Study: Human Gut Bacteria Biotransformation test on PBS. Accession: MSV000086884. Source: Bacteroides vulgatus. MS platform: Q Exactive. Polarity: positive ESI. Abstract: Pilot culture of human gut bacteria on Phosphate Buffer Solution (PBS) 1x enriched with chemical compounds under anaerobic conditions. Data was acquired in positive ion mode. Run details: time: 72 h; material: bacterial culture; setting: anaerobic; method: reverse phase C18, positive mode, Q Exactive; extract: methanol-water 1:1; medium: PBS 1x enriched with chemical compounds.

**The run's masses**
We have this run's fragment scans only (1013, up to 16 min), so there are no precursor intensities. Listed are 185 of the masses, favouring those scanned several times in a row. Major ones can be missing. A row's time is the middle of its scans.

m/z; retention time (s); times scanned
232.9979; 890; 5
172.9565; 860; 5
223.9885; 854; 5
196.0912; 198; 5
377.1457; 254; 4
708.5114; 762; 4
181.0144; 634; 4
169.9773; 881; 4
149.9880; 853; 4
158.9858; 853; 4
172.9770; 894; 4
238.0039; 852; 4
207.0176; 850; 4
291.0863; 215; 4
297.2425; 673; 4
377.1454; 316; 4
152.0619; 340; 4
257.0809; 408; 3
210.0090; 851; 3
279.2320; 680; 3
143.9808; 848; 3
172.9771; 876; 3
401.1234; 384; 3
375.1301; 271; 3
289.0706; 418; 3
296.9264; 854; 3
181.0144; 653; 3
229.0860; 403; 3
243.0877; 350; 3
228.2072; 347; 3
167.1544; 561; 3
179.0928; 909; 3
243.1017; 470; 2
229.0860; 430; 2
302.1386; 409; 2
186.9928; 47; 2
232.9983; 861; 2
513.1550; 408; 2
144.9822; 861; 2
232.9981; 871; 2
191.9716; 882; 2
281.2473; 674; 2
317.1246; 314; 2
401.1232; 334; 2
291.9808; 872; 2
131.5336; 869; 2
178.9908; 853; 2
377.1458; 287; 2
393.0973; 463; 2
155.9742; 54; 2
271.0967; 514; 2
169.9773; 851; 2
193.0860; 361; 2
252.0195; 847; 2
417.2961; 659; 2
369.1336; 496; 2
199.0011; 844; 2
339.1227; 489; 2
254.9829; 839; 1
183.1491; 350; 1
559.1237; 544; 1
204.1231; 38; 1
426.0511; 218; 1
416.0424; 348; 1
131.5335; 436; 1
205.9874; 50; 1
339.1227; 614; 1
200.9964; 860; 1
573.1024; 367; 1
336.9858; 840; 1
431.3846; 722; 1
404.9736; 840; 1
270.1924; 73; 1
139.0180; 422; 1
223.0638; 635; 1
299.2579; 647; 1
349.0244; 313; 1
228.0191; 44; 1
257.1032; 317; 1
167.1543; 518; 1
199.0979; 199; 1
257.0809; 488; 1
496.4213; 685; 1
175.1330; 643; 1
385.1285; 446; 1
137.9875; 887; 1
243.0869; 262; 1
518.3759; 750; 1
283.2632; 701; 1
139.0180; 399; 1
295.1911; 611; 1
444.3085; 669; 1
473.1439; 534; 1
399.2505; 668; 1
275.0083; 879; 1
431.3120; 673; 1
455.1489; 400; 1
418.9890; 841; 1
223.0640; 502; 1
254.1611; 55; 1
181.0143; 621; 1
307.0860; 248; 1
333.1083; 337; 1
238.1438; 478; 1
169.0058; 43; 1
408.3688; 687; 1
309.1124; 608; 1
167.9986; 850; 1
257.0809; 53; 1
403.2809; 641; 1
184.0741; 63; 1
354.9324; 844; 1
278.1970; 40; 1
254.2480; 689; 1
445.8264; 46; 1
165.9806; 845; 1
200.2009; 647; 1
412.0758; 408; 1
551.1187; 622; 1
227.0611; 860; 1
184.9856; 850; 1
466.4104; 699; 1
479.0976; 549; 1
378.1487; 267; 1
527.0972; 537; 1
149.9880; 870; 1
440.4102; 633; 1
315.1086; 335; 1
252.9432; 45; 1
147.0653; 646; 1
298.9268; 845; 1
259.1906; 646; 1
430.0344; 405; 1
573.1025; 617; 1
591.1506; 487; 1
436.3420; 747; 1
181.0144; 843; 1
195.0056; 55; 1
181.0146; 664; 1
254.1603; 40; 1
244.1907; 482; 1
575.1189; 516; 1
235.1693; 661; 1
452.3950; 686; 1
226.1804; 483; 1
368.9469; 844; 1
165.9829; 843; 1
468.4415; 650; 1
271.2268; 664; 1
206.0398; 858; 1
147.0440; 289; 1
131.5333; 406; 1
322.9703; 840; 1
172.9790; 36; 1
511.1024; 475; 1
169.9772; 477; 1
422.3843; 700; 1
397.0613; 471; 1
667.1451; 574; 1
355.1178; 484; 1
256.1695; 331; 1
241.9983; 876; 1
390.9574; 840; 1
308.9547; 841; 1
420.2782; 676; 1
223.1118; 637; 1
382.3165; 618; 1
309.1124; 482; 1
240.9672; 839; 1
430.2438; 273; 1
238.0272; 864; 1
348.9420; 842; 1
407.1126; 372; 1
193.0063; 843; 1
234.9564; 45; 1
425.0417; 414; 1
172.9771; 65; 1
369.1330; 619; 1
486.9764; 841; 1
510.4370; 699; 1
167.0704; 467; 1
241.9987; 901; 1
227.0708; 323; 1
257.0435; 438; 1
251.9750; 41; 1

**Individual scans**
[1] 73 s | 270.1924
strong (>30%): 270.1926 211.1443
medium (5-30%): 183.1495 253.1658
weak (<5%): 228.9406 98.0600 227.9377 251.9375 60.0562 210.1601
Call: [M+H]+ of C12H23N5O2; a weak lead is cyclo(L-Leu-Arg), CC(C)CC1NC(=O)C(CCCNC(=N)N)NC1=O or something close to it. Confidence 0.52. Likely class: Carboxylic acids and derivatives.
Possible structures for C12H23N5O2 [M+H]+ (probability):
- 38% cyclo(L-Leu-Arg), CC(C)CC1NC(=O)C(CCCNC(=N)N)NC1=O
- 7% CCC(C)C1NC(=O)C(CCCNC(=N)N)NC1=O (in silico)
- 55% other
Peak formulas, by exact mass:
- 98.0600 C5H8NO+
- 183.1495 C10H19N2O+
- 211.1443 C11H19N2O2+
- 253.1658 C12H21N4O2+
- 270.1926 C12H24N5O2+ (precursor)

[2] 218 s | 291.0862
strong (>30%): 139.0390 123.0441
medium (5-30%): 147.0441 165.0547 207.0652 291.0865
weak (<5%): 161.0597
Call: epicatechin, C15H14O6, [M+H]+, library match (level 2). SMILES Oc1cc(O)c2c(c1)OC(c1ccc(O)c(O)c1)C(O)C2 The isomer 3`,4,4`,5,7-Pentahydroxyflavan (Oc1cc(O)c2c(c1)OC(c1ccc(O)c(O)c1)CC2O) fits about as well. Class: Phenylpropanoids and polyketides / Flavonoids.
Peak formulas, by exact mass:
- 123.0441 C7H7O2+
- 139.0390 C7H7O3+
- 147.0441 C9H7O2+
- 161.0597 C10H9O2+
- 165.0547 C9H9O3+
- 207.0652 C11H11O4+
- 291.0865 C15H15O6+ (precursor)

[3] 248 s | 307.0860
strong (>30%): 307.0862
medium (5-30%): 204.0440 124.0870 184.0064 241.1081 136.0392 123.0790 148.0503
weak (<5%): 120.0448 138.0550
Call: [M+H]+ of C13H14N4O3S, probably Cc1cc(C)nc(NS(=O)(=O)c2ccc(NC=O)cc2)n1. Confidence 0.73. Likely class: Benzene and substituted derivatives.
Possible structures for C13H14N4O3S [M+H]+ (probability):
- 73% Cc1cc(C)nc(NS(=O)(=O)c2ccc(NC=O)cc2)n1
- 27% other
Peak formulas, by exact mass:
- 120.0448 C7H6NO+
- 123.0790 C6H9N3+•
- 124.0870 C6H10N3+
- 136.0392 C7H6NO2+
- 138.0550 C7H8NO2+
- 148.0503 C7H6N3O+
- 184.0064 C7H6NO3S+
- 204.0440 C6H10N3O3S+
- 241.1081 C13H13N4O+
- 307.0862 C13H15N4O3S+ (precursor)

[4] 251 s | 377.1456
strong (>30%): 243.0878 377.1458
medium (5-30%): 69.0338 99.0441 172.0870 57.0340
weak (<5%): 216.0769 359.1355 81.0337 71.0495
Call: [M+H]+, C17H20N4O6, c1(O)nc(=O)nc2n(CC(O)C(O)C(O)CO)c3cc(C)c(C)cc3nc1-2, Riboflavin [level 2] Regioisomers cannot be ruled out by MS2.
Peak formulas, by exact mass:
- 57.0340 C3H5O+
- 69.0338 C4H5O+
- 71.0495 C4H7O+
- 81.0337 C5H5O+
- 99.0441 C5H7O2+
- 172.0870 C10H10N3+
- 216.0769 C11H10N3O2+
- 243.0878 C12H11N4O2+
- 359.1355 C17H19N4O5+
- 377.1458 C17H21N4O6+ (precursor)

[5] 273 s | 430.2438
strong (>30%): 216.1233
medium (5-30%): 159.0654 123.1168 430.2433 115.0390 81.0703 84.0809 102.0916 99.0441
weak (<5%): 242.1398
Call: [M+H]+ of C21H35NO8, probably COC(=O)CCC(=O)OCCN1C(C)(C)CC(OC(=O)CCC(=O)OC)CC1(C)C. Confidence 0.77. Likely class: Carboxylic acids and derivatives.
Possible structures for C21H35NO8 [M+H]+ (probability):
- 77% COC(=O)CCC(=O)OCCN1C(C)(C)CC(OC(=O)CCC(=O)OC)CC1(C)C
- 23% other
Peak formulas, by exact mass:
- 81.0703 C6H9+
- 84.0809 C5H10N+ tetrahydropyridinium (piperidine type)
- 99.0441 C5H7O2+
- 102.0916 C5H12NO+
- 115.0390 C5H7O3+
- 123.1168 C9H15+
- 159.0654 C7H11O4+
- 216.1233 C10H18NO4+
- 430.2433 C21H36NO8+ (precursor)

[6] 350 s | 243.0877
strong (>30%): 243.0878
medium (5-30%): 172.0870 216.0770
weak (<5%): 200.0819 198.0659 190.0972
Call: C12H10N4O2, seen as [M+H]+. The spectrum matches lumichrome, Cc1cc2nc3nc(O)nc(O)c3nc2cc1C (MSI level 2). Class: Organoheterocyclic compounds / Pteridines and derivatives.
Peak formulas, by exact mass:
- 172.0870 C10H10N3+
- 198.0659 C11H8N3O+
- 200.0819 C11H10N3O+
- 216.0770 C11H10N3O2+
- 243.0878 C12H11N4O2+ (precursor)

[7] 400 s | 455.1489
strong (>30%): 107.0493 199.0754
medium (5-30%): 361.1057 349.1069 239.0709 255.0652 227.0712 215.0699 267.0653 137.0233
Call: [M+H]+ of epsilon-viniferin (C28H22O6); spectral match. Oc1ccc(C=Cc2cc(O)cc3c2C(c2cc(O)cc(O)c2)C(c2ccc(O)cc2)O3)cc1.
Peak formulas, by exact mass:
- 107.0493 C7H7O+
- 137.0233 C7H5O3+
- 199.0754 C13H11O2+
- 215.0699 C13H11O3+
- 227.0712 C14H11O3+
- 239.0709 C15H11O3+
- 255.0652 C15H11O4+
- 267.0653 C16H11O4+
- 349.1069 C21H17O5+

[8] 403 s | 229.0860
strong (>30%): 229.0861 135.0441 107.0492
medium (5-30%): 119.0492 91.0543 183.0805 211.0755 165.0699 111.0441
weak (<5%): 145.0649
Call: [M+H]+ of C14H12O3, probably O=C1C=C(C=Cc2ccc(O)cc2)C=C(O)C1. Confidence 0.75. Likely class: Stilbenes.
Possible structures for C14H12O3 [M+H]+ (probability):
- 75% O=C1C=C(C=Cc2ccc(O)cc2)C=C(O)C1
- 25% other
Peak formulas, by exact mass:
- 91.0543 C7H7+ benzyl/tropylium
- 107.0492 C7H7O+
- 111.0441 C6H7O2+
- 119.0492 C8H7O+
- 135.0441 C8H7O2+
- 145.0649 C10H9O+
- 165.0699 C13H9+
- 183.0805 C13H11O+
- 211.0755 C14H11O2+
- 229.0861 C14H13O3+ (precursor)

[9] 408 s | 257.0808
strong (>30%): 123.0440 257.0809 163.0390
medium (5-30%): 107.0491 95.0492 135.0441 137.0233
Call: C15H12O4, seen as [M+H]+. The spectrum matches Dihydrodaidzein, O=C1c2ccc(O)cc2OCC1c1ccc(O)cc1 (MSI level 2).
Peak formulas, by exact mass:
- 95.0492 C6H7O+
- 107.0491 C7H7O+
- 123.0440 C7H7O2+
- 135.0441 C8H7O2+
- 137.0233 C7H5O3+
- 163.0390 C9H7O3+
- 257.0809 C15H13O4+ (precursor)

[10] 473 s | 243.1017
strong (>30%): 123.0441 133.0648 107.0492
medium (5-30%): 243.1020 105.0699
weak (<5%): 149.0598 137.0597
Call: C15H14O3, seen as [M+H]+. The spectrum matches Equol, Oc1ccc(C2COc3cc(O)ccc3C2)cc1 (MSI level 2).
Peak formulas, by exact mass:
- 105.0699 C8H9+
- 107.0492 C7H7O+ hydroxybenzyl
- 123.0441 C7H7O2+
- 133.0648 C9H9O+
- 137.0597 C8H9O2+
- 149.0598 C9H9O2+
- 243.1020 C15H15O3+ (precursor)

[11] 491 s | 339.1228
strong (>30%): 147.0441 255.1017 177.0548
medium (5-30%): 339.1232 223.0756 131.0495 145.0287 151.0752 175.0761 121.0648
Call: Putatively Demethoxycurcumin (C20H18O5, [M+H]+): C(=Cc1ccc(O)cc1)C(=O)CC(=O)C=Cc1ccc(O)c(OC)c1.
Peak formulas, by exact mass:
- 121.0648 C8H9O+
- 131.0495 C9H7O+
- 145.0287 C9H5O2+
- 147.0441 C9H7O2+ coumaroyl acylium
- 151.0752 C9H11O2+
- 175.0761 C11H11O2+
- 177.0548 C10H9O3+ feruloyl acylium
- 223.0756 C15H11O2+
- 255.1017 C16H15O3+
- 339.1232 C20H19O5+ (precursor)

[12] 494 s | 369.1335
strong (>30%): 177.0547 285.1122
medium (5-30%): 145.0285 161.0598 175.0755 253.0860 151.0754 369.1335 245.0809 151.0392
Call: [M+H]+, C21H20O6, COc1cc(C=CC(=O)CC(=O)C=Cc2ccc(O)c(OC)c2)ccc1O, curcumin [level 2] Alternative with the same formula: COc1ccc(C=CC(=O)CC(=O)C=Cc2cccc(O)c2OC)cc1O. Class: Diarylheptanoids.
Peak formulas, by exact mass:
- 145.0285 C9H5O2+
- 151.0392 C8H7O3+
- 151.0754 C9H11O2+
- 161.0598 C10H9O2+
- 175.0755 C11H11O2+
- 177.0547 C10H9O3+
- 245.0809 C14H13O4+
- 253.0860 C16H13O3+
- 285.1122 C17H17O4+
- 369.1335 C21H21O6+ (precursor)

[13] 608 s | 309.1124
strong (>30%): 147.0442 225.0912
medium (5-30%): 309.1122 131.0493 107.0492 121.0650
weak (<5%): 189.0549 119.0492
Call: Level 2: Bisdemethoxycurcumin | C19H16O4 | [M+H]+ | O=C(C=Cc1ccc(O)cc1)CC(=O)C=Cc1ccc(O)cc1 Could also be 5-hydroxy-1,7-bis(4-hydroxyphenyl)hepta-1,4,6-trien-3-one (O=C(C=Cc1ccc(O)cc1)C=C(O)C=Cc1ccc(O)cc1).
Peak formulas, by exact mass:
- 107.0492 C7H7O+
- 119.0492 C8H7O+
- 121.0650 C8H9O+
- 131.0493 C9H7O+
- 147.0442 C9H7O2+
- 189.0549 C11H9O3+
- 225.0912 C15H13O2+
- 309.1122 C19H17O4+ (precursor)

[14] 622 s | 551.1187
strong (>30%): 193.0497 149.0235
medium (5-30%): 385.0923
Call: [M+H]+ of C28H22O12, probably O=C(O)c1ccc(C(=O)OCCOC(=O)c2ccc(C(=O)OCCOC(=O)c3ccc(C(=O)O)cc3)cc2)cc1. Confidence 0.74. Likely class: Carboxylic acids and derivatives.
Possible structures for C28H22O12 [M+H]+ (probability):
- 74% O=C(O)c1ccc(C(=O)OCCOC(=O)c2ccc(C(=O)OCCOC(=O)c3ccc(C(=O)O)cc3)cc2)cc1
- 26% other
Peak formulas, by exact mass:
- 149.0235 C8H5O3+
- 193.0497 C10H9O4+
- 385.0923 C20H17O8+

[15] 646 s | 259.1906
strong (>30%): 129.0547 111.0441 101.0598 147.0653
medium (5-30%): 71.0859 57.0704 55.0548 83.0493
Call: [M+H]+ of C14H26O4; probably Mono(2-ethylhexyl) adipate, CCCCC(CC)COC(=O)CCCCC(=O)O or a near isomer. Confidence 0.83. Likely class: Fatty Acyls.
Possible structures for C14H26O4 [M+H]+ (probability):
- 40% Mono(2-ethylhexyl) adipate, CCCCC(CC)COC(=O)CCCCC(=O)O
- 4% Diisobutyl adipate, CC(C)COC(=O)CCCCC(=O)OCC(C)C
- 56% other
Peak formulas, by exact mass:
- 55.0548 C4H7+
- 57.0704 C4H9+
- 71.0859 C5H11+
- 83.0493 C5H7O+
- 101.0598 C5H9O2+
- 111.0441 C6H7O2+
- 129.0547 C6H9O3+
- 147.0653 C6H11O4+

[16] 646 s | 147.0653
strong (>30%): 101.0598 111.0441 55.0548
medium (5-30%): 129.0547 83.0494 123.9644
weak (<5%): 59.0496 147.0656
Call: Level 2: adipic acid | C6H10O4 | [M+H]+ | O=C(O)CCCCC(=O)O.
Peak formulas, by exact mass:
- 55.0548 C4H7+
- 59.0496 C3H7O+
- 83.0494 C5H7O+
- 101.0598 C5H9O2+
- 111.0441 C6H7O2+
- 129.0547 C6H9O3+
- 147.0656 C6H11O4+ (precursor)

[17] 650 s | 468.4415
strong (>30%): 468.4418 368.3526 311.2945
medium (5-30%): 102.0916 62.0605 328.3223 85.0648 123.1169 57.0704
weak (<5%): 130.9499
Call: [M+H]+ of C29H57NO3; probably CCCCCCCCCCCCCCCCCC(=O)OCCN1C(C)(C)CC(O)CC1(C)C or a near isomer. Confidence 0.71. Likely class: Fatty Acyls.
Peak formulas, by exact mass:
- 57.0704 C4H9+
- 62.0605 C2H8NO+
- 85.0648 C5H9O+
- 102.0916 C5H12NO+
- 123.1169 C9H15+
- 311.2945 C20H39O2+
- 368.3526 C23H46NO2+
- 468.4418 C29H58NO3+ (precursor)

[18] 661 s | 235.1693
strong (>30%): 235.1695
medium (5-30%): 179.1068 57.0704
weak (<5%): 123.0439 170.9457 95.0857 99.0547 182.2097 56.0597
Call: [M+H]+ of C15H22O2, probably 3,5-Ditert-butyl-4-hydroxybenzaldehyde, CC(C)(C)c1cc(C=O)cc(C(C)(C)C)c1O. Confidence 0.88.
Possible structures for C15H22O2 [M+H]+ (probability):
- 88% 3,5-Ditert-butyl-4-hydroxybenzaldehyde, CC(C)(C)c1cc(C=O)cc(C(C)(C)C)c1O
- 6% 3,5-Di-tert-butylsalicylaldehyde, CC(C)(C)c1cc(C=O)c(O)c(C(C)(C)C)c1
- 6% other
Peak formulas, by exact mass:
- 57.0704 C4H9+
- 95.0857 C7H11+
- 123.0439 C7H7O2+
- 179.1068 C11H15O2+
- 235.1695 C15H23O2+ (precursor)

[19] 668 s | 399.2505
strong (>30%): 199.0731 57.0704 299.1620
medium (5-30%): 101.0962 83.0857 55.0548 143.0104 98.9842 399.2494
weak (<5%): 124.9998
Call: [M+H]+ of C18H39O7P: Tri(butoxyethyl)phosphate, CCCCOCCOP(=O)(OCCOCCCC)OCCOCCCC. Confidence 0.97. Likely class: Organic phosphoric acids and derivatives.
Possible structures for C18H39O7P [M+H]+ (probability):
- 97% Tri(butoxyethyl)phosphate, CCCCOCCOP(=O)(OCCOCCCC)OCCOCCCC
- 3% other
Peak formulas, by exact mass:
- 55.0548 C4H7+
- 57.0704 C4H9+
- 83.0857 C6H11+
- 98.9842 H4O4P+
- 101.0962 C6H13O+
- 124.9998 C2H6O4P+
- 143.0104 C2H8O5P+
- 199.0731 C6H16O5P+
- 299.1620 C12H28O6P+
- 399.2494 C18H40O7P+ (precursor)

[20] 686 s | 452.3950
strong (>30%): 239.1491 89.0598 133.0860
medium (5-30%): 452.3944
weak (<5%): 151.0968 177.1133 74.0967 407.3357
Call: [M+NH4]+ of C24H50O6; probably CCCCCCCCCCCCCCOCCOCCOCCOCCOCCO or a near isomer. Confidence 0.73. Likely class: Organooxygen compounds.
Peak formulas, by exact mass:
- 151.0968 C6H15O4+
- 239.1491 C10H23O6+
- 452.3944 C24H54NO6+ (precursor)

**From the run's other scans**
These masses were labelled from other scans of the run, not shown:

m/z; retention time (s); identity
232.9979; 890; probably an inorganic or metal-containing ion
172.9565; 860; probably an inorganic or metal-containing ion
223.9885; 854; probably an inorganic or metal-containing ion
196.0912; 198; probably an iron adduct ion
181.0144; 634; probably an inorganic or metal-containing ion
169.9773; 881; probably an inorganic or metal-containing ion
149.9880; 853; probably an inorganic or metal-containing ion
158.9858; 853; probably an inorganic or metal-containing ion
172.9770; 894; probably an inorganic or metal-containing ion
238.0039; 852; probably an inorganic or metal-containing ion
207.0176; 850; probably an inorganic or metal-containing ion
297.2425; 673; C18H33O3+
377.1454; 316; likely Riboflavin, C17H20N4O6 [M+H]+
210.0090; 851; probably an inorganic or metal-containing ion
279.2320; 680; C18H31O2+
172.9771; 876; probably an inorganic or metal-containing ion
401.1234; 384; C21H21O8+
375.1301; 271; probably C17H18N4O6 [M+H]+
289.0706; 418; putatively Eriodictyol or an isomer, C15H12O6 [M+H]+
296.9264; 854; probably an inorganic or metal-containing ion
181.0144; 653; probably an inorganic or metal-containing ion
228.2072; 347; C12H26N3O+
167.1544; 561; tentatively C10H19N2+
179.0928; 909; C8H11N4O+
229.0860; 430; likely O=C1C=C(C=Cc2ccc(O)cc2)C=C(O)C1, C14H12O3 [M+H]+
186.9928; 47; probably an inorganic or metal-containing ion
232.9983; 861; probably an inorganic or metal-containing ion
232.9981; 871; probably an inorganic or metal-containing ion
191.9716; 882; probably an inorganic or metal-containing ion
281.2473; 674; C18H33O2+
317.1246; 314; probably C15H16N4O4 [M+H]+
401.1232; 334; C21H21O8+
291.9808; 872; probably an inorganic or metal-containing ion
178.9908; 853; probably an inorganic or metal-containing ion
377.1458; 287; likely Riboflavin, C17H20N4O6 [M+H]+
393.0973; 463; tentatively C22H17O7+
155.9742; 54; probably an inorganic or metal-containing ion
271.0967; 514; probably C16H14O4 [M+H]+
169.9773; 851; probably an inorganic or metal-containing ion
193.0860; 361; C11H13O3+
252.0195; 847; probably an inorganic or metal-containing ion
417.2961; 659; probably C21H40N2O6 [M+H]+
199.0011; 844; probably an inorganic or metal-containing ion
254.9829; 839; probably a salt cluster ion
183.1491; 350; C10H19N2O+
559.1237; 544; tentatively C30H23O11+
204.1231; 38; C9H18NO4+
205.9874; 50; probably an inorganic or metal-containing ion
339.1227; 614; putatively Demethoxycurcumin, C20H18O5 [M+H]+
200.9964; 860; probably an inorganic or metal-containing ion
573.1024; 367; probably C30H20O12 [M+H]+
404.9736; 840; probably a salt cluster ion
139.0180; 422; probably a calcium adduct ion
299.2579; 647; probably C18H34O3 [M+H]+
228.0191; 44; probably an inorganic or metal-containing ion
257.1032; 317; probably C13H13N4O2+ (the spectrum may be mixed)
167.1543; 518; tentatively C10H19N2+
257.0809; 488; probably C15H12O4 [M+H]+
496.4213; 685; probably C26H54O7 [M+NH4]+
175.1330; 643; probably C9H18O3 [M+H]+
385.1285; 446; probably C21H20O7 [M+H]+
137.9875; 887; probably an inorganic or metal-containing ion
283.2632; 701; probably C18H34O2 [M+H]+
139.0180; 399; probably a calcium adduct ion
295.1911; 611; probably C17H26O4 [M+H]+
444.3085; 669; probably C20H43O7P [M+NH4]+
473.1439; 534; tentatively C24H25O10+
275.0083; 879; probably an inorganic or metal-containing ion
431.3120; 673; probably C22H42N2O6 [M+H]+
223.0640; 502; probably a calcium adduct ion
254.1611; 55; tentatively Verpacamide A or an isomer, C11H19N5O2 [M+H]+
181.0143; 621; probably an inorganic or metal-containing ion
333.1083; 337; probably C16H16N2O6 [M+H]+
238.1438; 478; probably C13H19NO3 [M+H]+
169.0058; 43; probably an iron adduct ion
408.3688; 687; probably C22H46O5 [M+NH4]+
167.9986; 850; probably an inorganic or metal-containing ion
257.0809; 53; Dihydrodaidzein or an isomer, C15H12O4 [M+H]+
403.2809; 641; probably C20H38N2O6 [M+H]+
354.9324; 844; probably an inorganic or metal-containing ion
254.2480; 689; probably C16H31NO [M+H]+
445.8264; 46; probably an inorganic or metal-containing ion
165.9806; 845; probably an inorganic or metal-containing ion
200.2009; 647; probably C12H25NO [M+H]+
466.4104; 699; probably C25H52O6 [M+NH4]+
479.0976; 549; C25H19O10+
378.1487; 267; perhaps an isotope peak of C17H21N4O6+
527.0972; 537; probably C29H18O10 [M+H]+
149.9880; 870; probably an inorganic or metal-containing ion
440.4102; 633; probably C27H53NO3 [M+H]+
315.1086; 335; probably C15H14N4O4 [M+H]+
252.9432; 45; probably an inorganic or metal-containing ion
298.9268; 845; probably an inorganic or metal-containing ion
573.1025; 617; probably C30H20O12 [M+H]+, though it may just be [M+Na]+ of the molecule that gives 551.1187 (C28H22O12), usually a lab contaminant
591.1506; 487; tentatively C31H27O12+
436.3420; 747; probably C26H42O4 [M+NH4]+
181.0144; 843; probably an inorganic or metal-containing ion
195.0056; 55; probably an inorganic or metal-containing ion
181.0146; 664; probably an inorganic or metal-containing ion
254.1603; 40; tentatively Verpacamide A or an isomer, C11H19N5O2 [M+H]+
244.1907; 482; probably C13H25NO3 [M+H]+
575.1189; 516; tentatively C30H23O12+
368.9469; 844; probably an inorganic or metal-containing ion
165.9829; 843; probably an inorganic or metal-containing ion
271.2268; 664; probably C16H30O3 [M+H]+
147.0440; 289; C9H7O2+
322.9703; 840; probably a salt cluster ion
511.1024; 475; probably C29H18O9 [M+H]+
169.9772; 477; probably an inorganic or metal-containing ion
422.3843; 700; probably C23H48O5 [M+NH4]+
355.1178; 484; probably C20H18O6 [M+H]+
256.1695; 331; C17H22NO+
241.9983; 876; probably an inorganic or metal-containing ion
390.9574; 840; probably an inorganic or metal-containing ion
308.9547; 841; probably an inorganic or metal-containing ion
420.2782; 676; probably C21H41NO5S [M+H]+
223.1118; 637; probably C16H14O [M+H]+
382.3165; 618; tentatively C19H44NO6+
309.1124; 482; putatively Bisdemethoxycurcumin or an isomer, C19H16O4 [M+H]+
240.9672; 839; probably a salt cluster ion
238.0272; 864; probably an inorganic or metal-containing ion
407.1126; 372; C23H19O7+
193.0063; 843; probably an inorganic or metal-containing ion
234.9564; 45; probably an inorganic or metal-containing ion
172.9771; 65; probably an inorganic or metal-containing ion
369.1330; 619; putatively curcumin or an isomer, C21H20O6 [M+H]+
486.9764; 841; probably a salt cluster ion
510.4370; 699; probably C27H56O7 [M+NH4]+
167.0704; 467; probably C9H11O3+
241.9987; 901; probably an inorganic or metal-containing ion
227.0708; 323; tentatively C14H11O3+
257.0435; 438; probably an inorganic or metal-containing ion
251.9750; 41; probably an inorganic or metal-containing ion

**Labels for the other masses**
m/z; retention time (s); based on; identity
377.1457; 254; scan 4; putatively Riboflavin, C17H20N4O6 [M+H]+
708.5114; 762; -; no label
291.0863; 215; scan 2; putatively epicatechin or an isomer, C15H14O6 [M+H]+
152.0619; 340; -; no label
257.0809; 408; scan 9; putatively Dihydrodaidzein, C15H12O4 [M+H]+
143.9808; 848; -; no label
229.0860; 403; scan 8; likely O=C1C=C(C=Cc2ccc(O)cc2)C=C(O)C1, C14H12O3 [M+H]+
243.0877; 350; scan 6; putatively lumichrome, C12H10N4O2 [M+H]+
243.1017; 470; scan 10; putatively Equol, C15H14O3 [M+H]+
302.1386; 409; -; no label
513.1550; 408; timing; probably [2M+H]+ of the molecule that gives 257.0809 (putatively Dihydrodaidzein)
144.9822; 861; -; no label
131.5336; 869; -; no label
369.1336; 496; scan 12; putatively curcumin or an isomer, C21H20O6 [M+H]+
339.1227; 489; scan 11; putatively Demethoxycurcumin, C20H18O5 [M+H]+
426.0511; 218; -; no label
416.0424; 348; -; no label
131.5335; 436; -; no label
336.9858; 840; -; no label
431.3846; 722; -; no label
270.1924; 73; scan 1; tentatively cyclo(L-Leu-Arg) or an isomer, C12H23N5O2 [M+H]+
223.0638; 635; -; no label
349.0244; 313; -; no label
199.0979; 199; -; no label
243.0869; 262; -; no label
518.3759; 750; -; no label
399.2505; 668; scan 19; Tri(butoxyethyl)phosphate, C18H39O7P [M+H]+, usually a lab contaminant
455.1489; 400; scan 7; putatively epsilon-viniferin, C28H22O6 [M+H]+
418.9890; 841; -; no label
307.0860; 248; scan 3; likely Cc1cc(C)nc(NS(=O)(=O)c2ccc(NC=O)cc2)n1, C13H14N4O3S [M+H]+
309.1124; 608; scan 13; putatively Bisdemethoxycurcumin or an isomer, C19H16O4 [M+H]+
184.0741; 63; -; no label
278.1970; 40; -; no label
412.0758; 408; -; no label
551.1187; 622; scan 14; likely O=C(O)c1ccc(C(=O)OCCOC(=O)c2ccc(C(=O)OCCOC(=O)c3ccc(C(=O)O)cc3)cc2)cc1, C28H22O12 [M+H]+, usually a lab contaminant
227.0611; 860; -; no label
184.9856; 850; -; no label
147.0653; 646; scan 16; putatively adipic acid, C6H10O4 [M+H]+
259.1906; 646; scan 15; likely Mono(2-ethylhexyl) adipate or an isomer, C14H26O4 [M+H]+, usually a lab contaminant
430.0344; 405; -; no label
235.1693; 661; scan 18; likely 3,5-Ditert-butyl-4-hydroxybenzaldehyde, C15H22O2 [M+H]+, usually a lab contaminant
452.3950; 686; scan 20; likely CCCCCCCCCCCCCCOCCOCCOCCOCCOCCO or an isomer, C24H50O6 [M+NH4]+, usually a lab contaminant
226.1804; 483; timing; probably [M+H-H2O]+ of the molecule that gives 244.1907 (C13H25NO3)
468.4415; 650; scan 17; likely CCCCCCCCCCCCCCCCCC(=O)OCCN1C(C)(C)CC(O)CC1(C)C or an isomer, C29H57NO3 [M+H]+, usually a lab contaminant
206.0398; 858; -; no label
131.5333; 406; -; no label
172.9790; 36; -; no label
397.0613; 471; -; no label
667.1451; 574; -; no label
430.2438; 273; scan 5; likely COC(=O)CCC(=O)OCCN1C(C)(C)CC(OC(=O)CCC(=O)OC)CC1(C)C, C21H35NO8 [M+H]+, usually a lab contaminant
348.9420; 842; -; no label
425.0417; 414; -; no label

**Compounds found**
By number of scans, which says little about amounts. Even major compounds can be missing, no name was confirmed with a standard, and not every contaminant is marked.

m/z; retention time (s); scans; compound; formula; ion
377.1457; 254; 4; putatively Riboflavin; C17H20N4O6; [M+H]+
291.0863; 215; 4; putatively epicatechin or an isomer; C15H14O6; [M+H]+
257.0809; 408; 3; putatively Dihydrodaidzein; C15H12O4; [M+H]+
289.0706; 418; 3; putatively Eriodictyol or an isomer; C15H12O6; [M+H]+
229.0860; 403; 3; likely O=C1C=C(C=Cc2ccc(O)cc2)C=C(O)C1; C14H12O3; [M+H]+
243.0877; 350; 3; putatively lumichrome; C12H10N4O2; [M+H]+
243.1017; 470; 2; putatively Equol; C15H14O3; [M+H]+
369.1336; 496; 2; putatively curcumin or an isomer; C21H20O6; [M+H]+
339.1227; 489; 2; putatively Demethoxycurcumin; C20H18O5; [M+H]+
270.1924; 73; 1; tentatively cyclo(L-Leu-Arg) or an isomer; C12H23N5O2; [M+H]+
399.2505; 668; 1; Tri(butoxyethyl)phosphate, usually a lab contaminant; C18H39O7P; [M+H]+
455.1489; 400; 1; putatively epsilon-viniferin; C28H22O6; [M+H]+
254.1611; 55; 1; tentatively Verpacamide A or an isomer; C11H19N5O2; [M+H]+
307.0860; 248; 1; likely Cc1cc(C)nc(NS(=O)(=O)c2ccc(NC=O)cc2)n1; C13H14N4O3S; [M+H]+
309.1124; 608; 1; putatively Bisdemethoxycurcumin or an isomer; C19H16O4; [M+H]+
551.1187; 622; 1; likely O=C(O)c1ccc(C(=O)OCCOC(=O)c2ccc(C(=O)OCCOC(=O)c3ccc(C(=O)O)cc3)cc2)cc1, usually a lab contaminant; C28H22O12; [M+H]+
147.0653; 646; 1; putatively adipic acid; C6H10O4; [M+H]+
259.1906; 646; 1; likely Mono(2-ethylhexyl) adipate or an isomer, usually a lab contaminant; C14H26O4; [M+H]+
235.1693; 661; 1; likely 3,5-Ditert-butyl-4-hydroxybenzaldehyde, usually a lab contaminant; C15H22O2; [M+H]+
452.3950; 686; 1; likely CCCCCCCCCCCCCCOCCOCCOCCOCCOCCO or an isomer, usually a lab contaminant; C24H50O6; [M+NH4]+
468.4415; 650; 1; likely CCCCCCCCCCCCCCCCCC(=O)OCCN1C(C)(C)CC(O)CC1(C)C or an isomer, usually a lab contaminant; C29H57NO3; [M+H]+
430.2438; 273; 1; likely COC(=O)CCC(=O)OCCN1C(C)(C)CC(OC(=O)CCC(=O)OC)CC1(C)C, usually a lab contaminant; C21H35NO8; [M+H]+